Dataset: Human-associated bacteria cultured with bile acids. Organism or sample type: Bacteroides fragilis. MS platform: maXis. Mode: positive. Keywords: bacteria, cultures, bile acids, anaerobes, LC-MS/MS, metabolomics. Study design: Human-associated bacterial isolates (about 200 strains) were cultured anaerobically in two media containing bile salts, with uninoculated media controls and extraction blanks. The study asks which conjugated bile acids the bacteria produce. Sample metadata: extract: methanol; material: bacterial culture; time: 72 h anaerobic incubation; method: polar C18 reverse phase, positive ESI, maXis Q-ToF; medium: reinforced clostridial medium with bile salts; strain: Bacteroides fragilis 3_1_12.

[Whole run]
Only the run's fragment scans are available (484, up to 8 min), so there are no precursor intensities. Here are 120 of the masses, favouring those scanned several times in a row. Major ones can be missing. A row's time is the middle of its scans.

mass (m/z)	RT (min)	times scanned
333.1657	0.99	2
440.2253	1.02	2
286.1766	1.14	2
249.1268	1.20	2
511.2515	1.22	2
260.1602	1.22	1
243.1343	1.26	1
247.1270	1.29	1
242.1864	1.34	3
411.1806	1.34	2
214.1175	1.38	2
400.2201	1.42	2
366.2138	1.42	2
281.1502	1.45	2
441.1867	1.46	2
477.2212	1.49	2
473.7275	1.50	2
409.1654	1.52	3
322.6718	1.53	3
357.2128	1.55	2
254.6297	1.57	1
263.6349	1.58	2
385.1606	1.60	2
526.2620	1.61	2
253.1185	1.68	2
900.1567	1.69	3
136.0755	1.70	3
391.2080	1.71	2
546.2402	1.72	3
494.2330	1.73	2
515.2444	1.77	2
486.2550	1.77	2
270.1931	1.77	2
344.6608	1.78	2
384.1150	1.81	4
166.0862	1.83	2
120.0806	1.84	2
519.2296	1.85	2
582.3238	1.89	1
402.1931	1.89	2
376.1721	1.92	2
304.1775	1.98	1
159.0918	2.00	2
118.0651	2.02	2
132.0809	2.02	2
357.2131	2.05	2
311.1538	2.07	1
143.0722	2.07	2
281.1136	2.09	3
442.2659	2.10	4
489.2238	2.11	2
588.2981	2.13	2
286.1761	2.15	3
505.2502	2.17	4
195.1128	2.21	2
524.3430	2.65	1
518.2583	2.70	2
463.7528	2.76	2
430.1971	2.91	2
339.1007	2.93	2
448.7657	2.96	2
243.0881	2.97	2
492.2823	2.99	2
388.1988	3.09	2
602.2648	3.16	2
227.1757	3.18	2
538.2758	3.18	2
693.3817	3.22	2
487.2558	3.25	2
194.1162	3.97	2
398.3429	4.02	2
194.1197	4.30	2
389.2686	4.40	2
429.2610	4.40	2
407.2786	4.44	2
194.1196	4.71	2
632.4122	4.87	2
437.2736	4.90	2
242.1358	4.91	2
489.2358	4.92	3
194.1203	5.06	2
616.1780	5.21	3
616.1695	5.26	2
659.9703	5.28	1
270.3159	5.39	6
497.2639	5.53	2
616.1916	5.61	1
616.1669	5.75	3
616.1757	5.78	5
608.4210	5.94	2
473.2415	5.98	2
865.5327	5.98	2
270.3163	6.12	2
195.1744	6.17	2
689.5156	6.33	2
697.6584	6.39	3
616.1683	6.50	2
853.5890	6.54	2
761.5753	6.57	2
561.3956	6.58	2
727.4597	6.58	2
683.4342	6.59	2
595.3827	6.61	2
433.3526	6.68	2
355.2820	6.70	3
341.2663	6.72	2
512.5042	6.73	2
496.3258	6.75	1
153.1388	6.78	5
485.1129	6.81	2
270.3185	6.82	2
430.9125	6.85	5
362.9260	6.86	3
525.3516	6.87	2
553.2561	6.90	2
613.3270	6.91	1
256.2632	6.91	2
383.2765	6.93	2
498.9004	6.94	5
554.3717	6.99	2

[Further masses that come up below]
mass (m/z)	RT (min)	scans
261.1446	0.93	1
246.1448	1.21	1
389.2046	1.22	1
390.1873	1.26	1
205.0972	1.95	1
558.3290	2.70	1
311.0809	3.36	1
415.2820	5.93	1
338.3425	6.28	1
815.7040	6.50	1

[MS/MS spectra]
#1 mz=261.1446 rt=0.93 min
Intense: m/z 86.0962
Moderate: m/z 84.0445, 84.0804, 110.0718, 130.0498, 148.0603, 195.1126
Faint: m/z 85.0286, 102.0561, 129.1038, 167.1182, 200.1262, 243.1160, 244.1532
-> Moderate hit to Leu-Glu, CC(C)CC(N)C(=O)NC(CCC(=O)O)C(=O)O; C11H20N2O5 as [M+H]+. The formula is firmer than the structure. Belongs to Organic acids and derivatives / Carboxylic acids and derivatives.
Annotated peaks: 148.0603 C5H10NO4+ | 130.0498 C5H8NO3+ | 86.0962 C5H12N+ | 85.0286 C4H5O2+ | 84.0804 C5H10N+ | 84.0445 C4H6NO+

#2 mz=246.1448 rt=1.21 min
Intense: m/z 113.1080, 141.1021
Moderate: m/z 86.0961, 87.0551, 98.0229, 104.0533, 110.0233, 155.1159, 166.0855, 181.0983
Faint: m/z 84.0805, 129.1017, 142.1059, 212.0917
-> [M+H]+ of C10H19N3O4; a weak lead is Asn-Leu, CC(C)CC(NC(=O)C(N)CC(N)=O)C(=O)O or something close to it. Likely class: Carboxylic acids and derivatives.
Annotated peaks: 166.0855 C9H12NO2+ | 141.1021 C7H13N2O+ | 129.1017 C6H13N2O+ | 113.1080 C6H13N2+ | 110.0233 C5H4NO2+ | 98.0229 C4H4NO2+ | 87.0551 C3H7N2O+ | 86.0961 C5H12N+ | 84.0805 C5H10N+

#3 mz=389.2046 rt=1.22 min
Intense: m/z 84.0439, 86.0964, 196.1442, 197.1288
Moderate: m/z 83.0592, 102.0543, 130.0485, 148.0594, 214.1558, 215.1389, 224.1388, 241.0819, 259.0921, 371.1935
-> [M+H]+ of C16H28N4O7; a weak lead is Gln-Leu-Glu, CC(C)CC(NC(=O)C(N)CCC(N)=O)C(=O)NC(CCC(=O)O)C(=O)O or something close to it.
Annotated peaks: 371.1935 C16H27N4O6+ (H2O lost) | 259.0921 C10H15N2O6+ | 241.0819 C10H13N2O5+ | 224.1388 C11H18N3O2+ | 215.1389 C10H19N2O3+ | 214.1558 C10H20N3O2+ | 197.1288 C10H17N2O2+ | 196.1442 C10H18N3O+ | 102.0543 C4H8NO2+ | 86.0964 C5H12N+ | 84.0439 C4H6NO+
Possible structures for C16H28N4O7 [M+H]+ (probability): Gln-Leu-Glu, CC(C)CC(NC(=O)C(N)CCC(N)=O)C(=O)NC(CCC(=O)O)C(=O)O: 41% | Gln-Ile-Glu, CCC(C)C(NC(=O)C(N)CCC(N)=O)C(=O)NC(CCC(=O)O)C(=O)O: 4% | something else: 55%

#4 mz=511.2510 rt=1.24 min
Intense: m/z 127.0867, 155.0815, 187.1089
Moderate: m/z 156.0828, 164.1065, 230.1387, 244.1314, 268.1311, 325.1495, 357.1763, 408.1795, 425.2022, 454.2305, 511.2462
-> [M+H]+ of C22H34N6O8; a weak lead is CC(NC(=O)C1CCCN1C(=O)CNC(=O)C1CC(O)CN1C(=O)C1CCCN1C(=O)CN)C(=O)O or something close to it. Likely class: Polypeptides.
Annotated peaks: 511.2462 C22H35N6O8+ (precursor) | 454.2305 C20H32N5O7+ (C2H3NO lost) | 425.2022 C19H29N4O7+ (C3H6N2O lost) | 357.1763 C15H25N4O6+ | 325.1495 C14H21N4O5+ | 164.1065 C10H14NO+ | 155.0815 C7H11N2O2+ | 127.0867 C6H11N2O+

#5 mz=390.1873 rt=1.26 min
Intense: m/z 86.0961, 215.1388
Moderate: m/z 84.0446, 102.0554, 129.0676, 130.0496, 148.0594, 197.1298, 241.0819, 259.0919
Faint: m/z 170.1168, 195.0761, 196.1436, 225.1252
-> [M+H]+ of C16H27N3O8; a weak lead is Glu-Leu-Glu, CC(C)CC(NC(=O)C(N)CCC(=O)O)C(=O)NC(CCC(=O)O)C(=O)O or something close to it. Likely class: Polypeptides.
Annotated peaks: 259.0919 C10H15N2O6+ | 241.0819 C10H13N2O5+ | 215.1388 C10H19N2O3+ | 196.1436 C10H18N3O+ | 195.0761 C9H11N2O3+ | 170.1168 C9H16NO2+ | 130.0496 C5H8NO3+ | 102.0554 C4H8NO2+ | 86.0961 C5H12N+ | 84.0446 C4H6NO+

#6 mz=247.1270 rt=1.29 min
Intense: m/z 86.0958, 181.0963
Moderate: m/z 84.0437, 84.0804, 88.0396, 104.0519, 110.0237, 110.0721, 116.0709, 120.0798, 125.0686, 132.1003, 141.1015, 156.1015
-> Likely aspartylleucine, CC(C)CC(NC(=O)C(N)CC(=O)O)C(=O)O or a close isomer (C10H18N2O5, [M+H]+). Likely class: Carboxylic acids and derivatives.
Annotated peaks: 181.0963 C9H13N2O2+ | 156.1015 C8H14NO2+ (C2H5NO3 lost) | 141.1015 C7H13N2O+ | 120.0798 C8H10N+ | 116.0709 C5H10NO2+ | 110.0237 C5H4NO2+ | 88.0396 C3H6NO2+ | 86.0958 C5H12N+ | 84.0804 C5H10N+ | 84.0437 C4H6NO+
Possible structures for C10H18N2O5 [M+H]+ (probability): aspartylleucine, CC(C)CC(NC(=O)C(N)CC(=O)O)C(=O)O: 37% | Asp-Ile, CCC(C)C(NC(=O)C(N)CC(=O)O)C(=O)O: 4% | something else: 59%

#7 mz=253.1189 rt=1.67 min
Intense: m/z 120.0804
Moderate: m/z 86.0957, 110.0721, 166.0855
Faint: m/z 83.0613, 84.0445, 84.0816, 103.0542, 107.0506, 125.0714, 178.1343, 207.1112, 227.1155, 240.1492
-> [M+H]+ of C12H16N2O4; a weak lead is Ser-phe, NC(CO)C(=O)NC(Cc1ccccc1)C(=O)O or something close to it. Likely class: Carboxylic acids and derivatives.
Annotated peaks: 166.0855 C9H12NO2+ (C3H5NO2 lost) | 120.0804 C8H10N+ | 103.0542 C8H7+ | 86.0957 C5H12N+ | 84.0816 C5H10N+ | 84.0445 C4H6NO+ | 83.0613 C4H7N2+
Possible structures for C12H16N2O4 [M+H]+ (probability): Ser-phe, NC(CO)C(=O)NC(Cc1ccccc1)C(=O)O: 22% | H-Phe-Ser-OH, NC(Cc1ccccc1)C(=O)NC(CO)C(=O)O: 13% | something else: 65%

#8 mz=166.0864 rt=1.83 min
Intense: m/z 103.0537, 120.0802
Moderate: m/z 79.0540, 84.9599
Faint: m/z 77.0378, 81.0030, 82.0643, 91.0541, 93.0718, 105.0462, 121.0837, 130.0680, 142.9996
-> C9H11NO2, seen as [M+H]+. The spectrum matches Phenylalanine, c1ccccc1CC(N)C(=O)O (MSI level 2). (Organic acids and derivatives > Carboxylic acids and derivatives).
Annotated peaks: 120.0802 C8H10N+ phenylalanine immonium | 103.0537 C8H7+ (CH5NO2 lost) | 91.0541 C7H7+ benzyl/tropylium | 79.0540 C6H7+ (*c1ccccc1)

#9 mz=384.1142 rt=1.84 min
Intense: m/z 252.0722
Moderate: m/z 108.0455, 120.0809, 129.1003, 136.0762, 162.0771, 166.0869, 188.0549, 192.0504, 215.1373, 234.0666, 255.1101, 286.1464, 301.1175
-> Likely S-N6-succinyladenosine, O=C(O)CC(Nc1ncnc2c1ncn2C1OC(CO)C(O)C1O)C(=O)O (C14H17N5O8, [M+H]+).
Annotated peaks: 252.0722 C9H10N5O4+ (*n1cnc2c(NC(CC(=O)O)C(=O)O)ncnc21) | 188.0549 C7H10NO5+ | 166.0869 C9H12NO2+ | 162.0771 C7H8N5+ | 136.0762 C8H10NO+ | 120.0809 C8H10N+
Possible structures for C14H17N5O8 [M+H]+ (probability): S-N6-succinyladenosine, O=C(O)CC(Nc1ncnc2c1ncn2C1OC(CO)C(O)C1O)C(=O)O: 76% | something else: 24%

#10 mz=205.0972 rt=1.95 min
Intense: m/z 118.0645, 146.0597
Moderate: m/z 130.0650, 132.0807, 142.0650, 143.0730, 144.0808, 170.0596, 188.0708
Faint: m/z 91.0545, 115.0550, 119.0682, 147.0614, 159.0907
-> Putatively Tryptophan (C11H12N2O2, [M+H]+): NC(Cc1c[nH]c2ccccc12)C(=O)O. Class: Organoheterocyclic compounds / Indoles and derivatives.
Annotated peaks: 188.0708 C11H10NO2+ (NH3 lost) | 170.0596 C11H8NO+ (H2O + NH3 lost) | 159.0907 C10H11N2+ tryptophan immonium | 146.0597 C9H8NO+ (C2H5NO lost) | 144.0808 C10H10N+ (CH3NO2 lost) | 143.0730 C10H9N+• | 142.0650 C10H8N+ (CH5NO2 lost) | 132.0807 C9H10N+ (*Cc1c[nH]c2ccccc12) | 130.0650 C9H8N+ indolylmethyl (quinolinium) | 118.0645 C8H8N+ (*c1c[nH]c2ccccc12) | 115.0550 C9H7+ (C2H6N2O2 lost) | 91.0545 C7H7+

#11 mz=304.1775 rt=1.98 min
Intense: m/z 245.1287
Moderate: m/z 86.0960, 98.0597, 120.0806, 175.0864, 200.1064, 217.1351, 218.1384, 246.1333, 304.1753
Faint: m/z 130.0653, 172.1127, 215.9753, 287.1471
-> Likely N=C(N)NCCCC1NC(=O)C(Cc2ccccc2)NC1=O or a close isomer (C15H21N5O2, [M+H]+). Likely class: Carboxylic acids and derivatives.
Annotated peaks: 304.1753 C15H22N5O2+ (precursor) | 245.1287 C14H17N2O2+ (CH5N3 lost) | 200.1064 C13H14NO+ | 175.0864 C10H11N2O+ | 172.1127 C12H14N+ | 130.0653 C9H8N+ | 120.0806 C8H10N+ | 98.0597 C5H8NO+ | 86.0960 C5H12N+

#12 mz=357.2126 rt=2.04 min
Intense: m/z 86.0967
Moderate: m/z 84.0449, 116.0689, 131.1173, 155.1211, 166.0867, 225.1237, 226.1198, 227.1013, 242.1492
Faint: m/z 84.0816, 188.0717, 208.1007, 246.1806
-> [M+H]+ of C16H28N4O5; a weak lead is Ile-Gln-Pro, CCC(C)C(N)C(=O)NC(CCC(N)=O)C(=O)N1CCCC1C(=O)O or something close to it. Likely class: Carboxylic acids and derivatives.
Annotated peaks: 246.1806 C11H24N3O3+ | 242.1492 C11H20N3O3+ | 227.1013 C10H15N2O4+ | 225.1237 C11H17N2O3+ | 188.0717 C11H10NO2+ | 166.0867 C9H12NO2+ | 131.1173 C6H15N2O+ | 86.0967 C5H12N+ | 84.0816 C5H10N+ | 84.0449 C4H6NO+

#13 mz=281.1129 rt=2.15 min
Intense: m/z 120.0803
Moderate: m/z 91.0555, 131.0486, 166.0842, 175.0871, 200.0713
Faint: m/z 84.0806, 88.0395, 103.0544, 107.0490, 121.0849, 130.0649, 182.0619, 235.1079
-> [M+H]+ of C13H16N2O5. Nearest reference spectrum Asp-Phe, NC(CC(=O)O)C(O)=NC(Cc1ccccc1)C(=O)O; the fit is partial, so an isomer is as likely. Class: Organic acids and derivatives / Carboxylic acids and derivatives.
Annotated peaks: 235.1079 C12H15N2O3+ (CH2O2 lost) | 200.0713 C12H10NO2+ | 175.0871 C10H11N2O+ | 131.0486 C9H7O+ | 130.0649 C9H8N+ | 120.0803 C8H10N+ | 107.0490 C7H7O+ | 103.0544 C8H7+ | 88.0395 C3H6NO2+

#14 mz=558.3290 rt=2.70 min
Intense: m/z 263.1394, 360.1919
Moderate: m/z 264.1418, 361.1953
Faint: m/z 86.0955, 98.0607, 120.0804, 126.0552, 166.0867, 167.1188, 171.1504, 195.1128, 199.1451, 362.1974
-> Likely CC(C)C(N)C(=O)NC(C(=O)N1CCCC1C(=O)N1CCCC1C(=O)NC(Cc1ccccc1)C(=O)O)C(C)C or a close isomer (C29H43N5O6, [M+H]+). Likely class: Polypeptides.
Annotated peaks: 360.1919 C19H26N3O4+ | 263.1394 C14H19N2O3+ | 195.1128 C10H15N2O2+ | 126.0552 C6H8NO2+ | 98.0607 C5H8NO+

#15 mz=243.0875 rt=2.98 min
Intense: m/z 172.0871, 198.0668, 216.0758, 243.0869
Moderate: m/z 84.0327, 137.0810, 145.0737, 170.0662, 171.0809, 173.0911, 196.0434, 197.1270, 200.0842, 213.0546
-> Likely lumichrome, Cc1cc2nc3[nH]c(=O)[nH]c(=O)c3nc2cc1C (C12H10N4O2, [M+H]+). Likely class: Pteridines and derivatives. A better scan would help confirm this.
Annotated peaks: 243.0869 C12H11N4O2+ (precursor) | 216.0758 C11H10N3O2+ (HCN lost) | 198.0668 C11H8N3O+ (CH3NO lost) | 172.0871 C10H10N3+ (C2HNO2 lost)
Possible structures for C12H10N4O2 [M+H]+ (probability): lumichrome, Cc1cc2nc3[nH]c(=O)[nH]c(=O)c3nc2cc1C: 83% | something else: 17%

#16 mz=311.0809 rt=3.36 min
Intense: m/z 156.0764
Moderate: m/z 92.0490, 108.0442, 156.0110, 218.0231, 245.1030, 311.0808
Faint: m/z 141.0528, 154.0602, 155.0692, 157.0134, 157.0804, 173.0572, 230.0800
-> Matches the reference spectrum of Sulfadimethoxine. Formula C12H14N4O4S, ion [M+H]+, structure COc1cc(NS(=O)(=O)c2ccc(N)cc2)nc(OC)n1. The spectrum does not separate it from Sulfadoxine (COc1ncnc(NS(=O)(=O)c2ccc(N)cc2)c1OC). Compound class: Benzene and substituted derivatives.
Annotated peaks: 311.0808 C12H15N4O4S+ (precursor) | 245.1030 C12H13N4O2+ (H2O2S lost) | 218.0231 C6H8N3O4S+ (C6H7N lost) | 156.0764 C6H10N3O2+ | 156.0110 C6H6NO2S+ | 154.0602 C6H8N3O2+ | 108.0442 C6H6NO+ | 92.0490 C6H6N+

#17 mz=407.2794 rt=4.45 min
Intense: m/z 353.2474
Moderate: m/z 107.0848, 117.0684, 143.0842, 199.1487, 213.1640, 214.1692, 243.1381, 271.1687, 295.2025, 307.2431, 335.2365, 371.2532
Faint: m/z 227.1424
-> Likely 3-alpha-7-beta-12-keto, CC(CCC(=O)O)C1CCC2C3C(O)CC4CC(O)CCC4(C)C3CC(=O)C12C (C24H38O5, [M+H]+). Likely class: Steroids and steroid derivatives.
Annotated peaks: 353.2474 C24H33O2+ (3 H2O lost) | 335.2365 C24H31O+ | 307.2431 C23H31+ | 213.1640 C16H21+ | 199.1487 C15H19+ | 107.0848 C8H11+
Possible structures for C24H38O5 [M+H]+ (probability): 3-alpha-7-beta-12-keto, CC(CCC(=O)O)C1CCC2C3C(O)CC4CC(O)CCC4(C)C3CC(=O)C12C: 76% | CC(CCC(=O)O)C1CC(=O)C2C3CCC4CC(O)CCC4(C)C3CC(O)C12C: 3% | something else: 21%

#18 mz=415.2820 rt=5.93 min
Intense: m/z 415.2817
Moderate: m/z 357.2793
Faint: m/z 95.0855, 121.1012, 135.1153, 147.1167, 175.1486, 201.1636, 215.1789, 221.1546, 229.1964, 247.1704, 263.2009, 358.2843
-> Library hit: Deoxycholic acid; C24H40O4; [M+Na]+; CC(CCC(=O)O)C1CCC2C3CCC4CC(O)CCC4(C)C3CC(O)C12C. Compound class: Lipids and lipid-like molecules / Steroids and steroid derivatives.
Annotated peaks: 415.2817 C24H40NaO4+ (precursor) | 357.2793 C24H37O2+ | 263.2009 C17H27O2+ | 247.1704 C16H23O2+ | 221.1546 C14H21O2+ | 215.1789 C16H23+ | 201.1636 C15H21+ | 175.1486 C13H19+ | 147.1167 C11H15+ | 121.1012 C9H13+ | 95.0855 C7H11+

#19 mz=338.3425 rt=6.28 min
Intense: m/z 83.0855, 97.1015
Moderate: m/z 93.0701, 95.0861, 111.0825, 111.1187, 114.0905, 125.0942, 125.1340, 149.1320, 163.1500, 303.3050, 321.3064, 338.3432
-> Tentatively the lipid FA 22:1 amide (C22H43NO, [M+H]+).

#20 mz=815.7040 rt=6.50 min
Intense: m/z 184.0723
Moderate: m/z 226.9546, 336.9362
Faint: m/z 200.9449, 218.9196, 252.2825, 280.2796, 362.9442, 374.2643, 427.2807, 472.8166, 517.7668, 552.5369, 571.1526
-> [M+H]+ of SM 42:1;O2, C47H95N2O6P (rule-based lipid annotation).
Annotated peaks: 552.5369 C35H70NO3+ | 184.0723 C5H15NO4P+

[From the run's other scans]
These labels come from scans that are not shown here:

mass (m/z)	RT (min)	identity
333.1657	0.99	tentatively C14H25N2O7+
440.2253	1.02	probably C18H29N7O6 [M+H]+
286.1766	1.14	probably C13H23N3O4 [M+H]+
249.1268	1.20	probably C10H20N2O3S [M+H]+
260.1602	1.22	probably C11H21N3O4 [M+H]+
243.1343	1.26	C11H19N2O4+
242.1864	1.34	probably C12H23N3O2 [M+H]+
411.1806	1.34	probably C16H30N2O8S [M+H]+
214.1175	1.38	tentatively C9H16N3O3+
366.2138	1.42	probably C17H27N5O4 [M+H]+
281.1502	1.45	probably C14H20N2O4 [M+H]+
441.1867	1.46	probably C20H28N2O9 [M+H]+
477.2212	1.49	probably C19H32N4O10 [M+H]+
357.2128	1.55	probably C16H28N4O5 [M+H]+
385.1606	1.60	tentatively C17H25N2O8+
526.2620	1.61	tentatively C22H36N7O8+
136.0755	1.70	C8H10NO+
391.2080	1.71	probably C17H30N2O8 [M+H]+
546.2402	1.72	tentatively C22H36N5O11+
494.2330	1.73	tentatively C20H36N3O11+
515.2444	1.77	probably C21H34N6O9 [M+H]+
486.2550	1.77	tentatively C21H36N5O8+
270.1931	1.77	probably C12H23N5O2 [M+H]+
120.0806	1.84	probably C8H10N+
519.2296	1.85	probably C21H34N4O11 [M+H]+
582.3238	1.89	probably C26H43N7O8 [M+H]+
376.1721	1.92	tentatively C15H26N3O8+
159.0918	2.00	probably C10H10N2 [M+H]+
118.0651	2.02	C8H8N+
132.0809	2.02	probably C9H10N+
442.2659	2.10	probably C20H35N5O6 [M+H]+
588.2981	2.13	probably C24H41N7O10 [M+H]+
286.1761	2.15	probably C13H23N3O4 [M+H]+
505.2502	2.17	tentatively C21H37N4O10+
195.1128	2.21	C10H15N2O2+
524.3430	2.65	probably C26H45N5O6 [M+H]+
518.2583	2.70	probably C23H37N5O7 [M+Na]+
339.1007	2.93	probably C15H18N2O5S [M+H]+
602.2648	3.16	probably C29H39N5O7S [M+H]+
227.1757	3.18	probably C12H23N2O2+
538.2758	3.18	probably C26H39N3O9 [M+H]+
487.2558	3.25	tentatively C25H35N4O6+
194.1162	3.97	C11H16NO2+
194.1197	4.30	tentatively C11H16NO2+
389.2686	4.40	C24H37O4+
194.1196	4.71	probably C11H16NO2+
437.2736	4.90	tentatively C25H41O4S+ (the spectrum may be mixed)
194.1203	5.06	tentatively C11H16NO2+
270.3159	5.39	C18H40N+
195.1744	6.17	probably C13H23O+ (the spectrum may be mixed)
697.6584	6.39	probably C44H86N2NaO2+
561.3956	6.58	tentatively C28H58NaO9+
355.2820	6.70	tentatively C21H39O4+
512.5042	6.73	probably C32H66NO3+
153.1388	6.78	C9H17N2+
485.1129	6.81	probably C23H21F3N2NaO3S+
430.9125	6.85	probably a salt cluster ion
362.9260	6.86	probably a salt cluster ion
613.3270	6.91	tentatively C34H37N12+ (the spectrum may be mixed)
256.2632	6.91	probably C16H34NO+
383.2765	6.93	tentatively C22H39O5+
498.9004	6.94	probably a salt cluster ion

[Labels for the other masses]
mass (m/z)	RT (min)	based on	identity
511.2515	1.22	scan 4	tentatively CC(NC(=O)C1CCCN1C(=O)CNC(=O)C1CC(O)CN1C(=O)C1CCCN1C(=O)CN)C(=O)O or an isomer, C22H34N6O8 [M+H]+
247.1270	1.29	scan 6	likely aspartylleucine or an isomer, C10H18N2O5 [M+H]+
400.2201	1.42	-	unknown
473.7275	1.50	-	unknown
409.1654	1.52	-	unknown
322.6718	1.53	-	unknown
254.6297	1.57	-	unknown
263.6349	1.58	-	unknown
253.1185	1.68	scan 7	tentatively Ser-phe or an isomer, C12H16N2O4 [M+H]+
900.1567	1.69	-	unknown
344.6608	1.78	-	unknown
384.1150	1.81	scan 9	likely S-N6-succinyladenosine, C14H17N5O8 [M+H]+
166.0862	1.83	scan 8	putatively Phenylalanine, C9H11NO2 [M+H]+
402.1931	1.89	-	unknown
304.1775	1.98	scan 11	likely N=C(N)NCCCC1NC(=O)C(Cc2ccccc2)NC1=O or an isomer, C15H21N5O2 [M+H]+
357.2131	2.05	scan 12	tentatively Ile-Gln-Pro or an isomer, C16H28N4O5 [M+H]+
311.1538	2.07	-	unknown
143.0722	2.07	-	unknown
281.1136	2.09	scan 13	tentatively Asp-Phe or an isomer, C13H16N2O5 [M+H]+
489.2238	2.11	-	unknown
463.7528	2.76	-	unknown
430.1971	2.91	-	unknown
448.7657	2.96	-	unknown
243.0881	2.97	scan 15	likely lumichrome, C12H10N4O2 [M+H]+
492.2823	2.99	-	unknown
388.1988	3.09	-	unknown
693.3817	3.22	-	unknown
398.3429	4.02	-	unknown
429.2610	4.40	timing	probably [M+Na]+ of the molecule that gives 407.2786 (likely 3-alpha-7-beta-12-keto)
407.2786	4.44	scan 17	likely 3-alpha-7-beta-12-keto, C24H38O5 [M+H]+
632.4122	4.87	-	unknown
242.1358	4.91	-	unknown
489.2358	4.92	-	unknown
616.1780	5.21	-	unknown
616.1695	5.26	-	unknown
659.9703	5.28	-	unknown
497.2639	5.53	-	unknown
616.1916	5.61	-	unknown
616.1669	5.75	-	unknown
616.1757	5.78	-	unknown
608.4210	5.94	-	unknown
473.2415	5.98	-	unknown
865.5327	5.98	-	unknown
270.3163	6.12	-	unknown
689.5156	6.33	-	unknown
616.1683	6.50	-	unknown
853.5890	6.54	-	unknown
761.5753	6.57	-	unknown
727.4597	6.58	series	likely a PEG-type polymer or detergent, in a series 44.026 Da apart in neutral mass
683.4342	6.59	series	likely a PEG-type polymer or detergent, in a series 44.026 Da apart in neutral mass
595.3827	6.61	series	likely a PEG-type polymer or detergent, in a series 44.026 Da apart in neutral mass
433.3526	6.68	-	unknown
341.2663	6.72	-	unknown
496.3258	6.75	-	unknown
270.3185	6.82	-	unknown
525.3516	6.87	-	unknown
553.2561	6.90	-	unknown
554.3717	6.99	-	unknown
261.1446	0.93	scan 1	tentatively Leu-Glu or an isomer, C11H20N2O5 [M+H]+
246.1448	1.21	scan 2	tentatively Asn-Leu or an isomer, C10H19N3O4 [M+H]+
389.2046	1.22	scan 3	tentatively Gln-Leu-Glu or an isomer, C16H28N4O7 [M+H]+
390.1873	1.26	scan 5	tentatively Glu-Leu-Glu or an isomer, C16H27N3O8 [M+H]+
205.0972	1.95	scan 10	putatively Tryptophan, C11H12N2O2 [M+H]+
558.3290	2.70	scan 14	likely CC(C)C(N)C(=O)NC(C(=O)N1CCCC1C(=O)N1CCCC1C(=O)NC(Cc1ccccc1)C(=O)O)C(C)C or an isomer, C29H43N5O6 [M+H]+
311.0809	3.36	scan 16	putatively Sulfadimethoxine or an isomer, C12H14N4O4S [M+H]+, often an added standard
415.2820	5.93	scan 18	putatively Deoxycholic acid, C24H40O4 [M+Na]+
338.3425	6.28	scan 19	tentatively FA 22:1 amide, C22H43NO [M+H]+, usually a lab contaminant
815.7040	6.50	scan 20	SM 42:1;O2, C47H95N2O6P [M+H]+

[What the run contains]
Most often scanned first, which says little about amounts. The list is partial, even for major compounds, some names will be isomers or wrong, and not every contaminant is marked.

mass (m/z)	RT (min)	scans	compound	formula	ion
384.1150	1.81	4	likely S-N6-succinyladenosine	C14H17N5O8	[M+H]+
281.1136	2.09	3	tentatively Asp-Phe or an isomer	C13H16N2O5	[M+H]+
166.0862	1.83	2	putatively Phenylalanine	C9H11NO2	[M+H]+
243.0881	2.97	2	likely lumichrome	C12H10N4O2	[M+H]+
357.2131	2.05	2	tentatively Ile-Gln-Pro or an isomer	C16H28N4O5	[M+H]+
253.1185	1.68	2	tentatively Ser-phe or an isomer	C12H16N2O4	[M+H]+
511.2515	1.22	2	tentatively CC(NC(=O)C1CCCN1C(=O)CNC(=O)C1CC(O)CN1C(=O)C1CCCN1C(=O)CN)C(=O)O or an isomer	C22H34N6O8	[M+H]+
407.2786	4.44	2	likely 3-alpha-7-beta-12-keto	C24H38O5	[M+H]+
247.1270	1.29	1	likely aspartylleucine or an isomer	C10H18N2O5	[M+H]+
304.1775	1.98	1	likely N=C(N)NCCCC1NC(=O)C(Cc2ccccc2)NC1=O or an isomer	C15H21N5O2	[M+H]+
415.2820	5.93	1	putatively Deoxycholic acid	C24H40O4	[M+Na]+
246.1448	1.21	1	tentatively Asn-Leu or an isomer	C10H19N3O4	[M+H]+
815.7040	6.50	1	SM 42:1;O2	C47H95N2O6P	[M+H]+
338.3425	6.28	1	tentatively FA 22:1 amide, usually a lab contaminant	C22H43NO	[M+H]+
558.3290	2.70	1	likely CC(C)C(N)C(=O)NC(C(=O)N1CCCC1C(=O)N1CCCC1C(=O)NC(Cc1ccccc1)C(=O)O)C(C)C or an isomer	C29H43N5O6	[M+H]+
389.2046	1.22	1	tentatively Gln-Leu-Glu or an isomer	C16H28N4O7	[M+H]+
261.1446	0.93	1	tentatively Leu-Glu or an isomer	C11H20N2O5	[M+H]+
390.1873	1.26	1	tentatively Glu-Leu-Glu or an isomer	C16H27N3O8	[M+H]+
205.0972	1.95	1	putatively Tryptophan	C11H12N2O2	[M+H]+
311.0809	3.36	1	putatively Sulfadimethoxine or an isomer, often an added standard	C12H14N4O4S	[M+H]+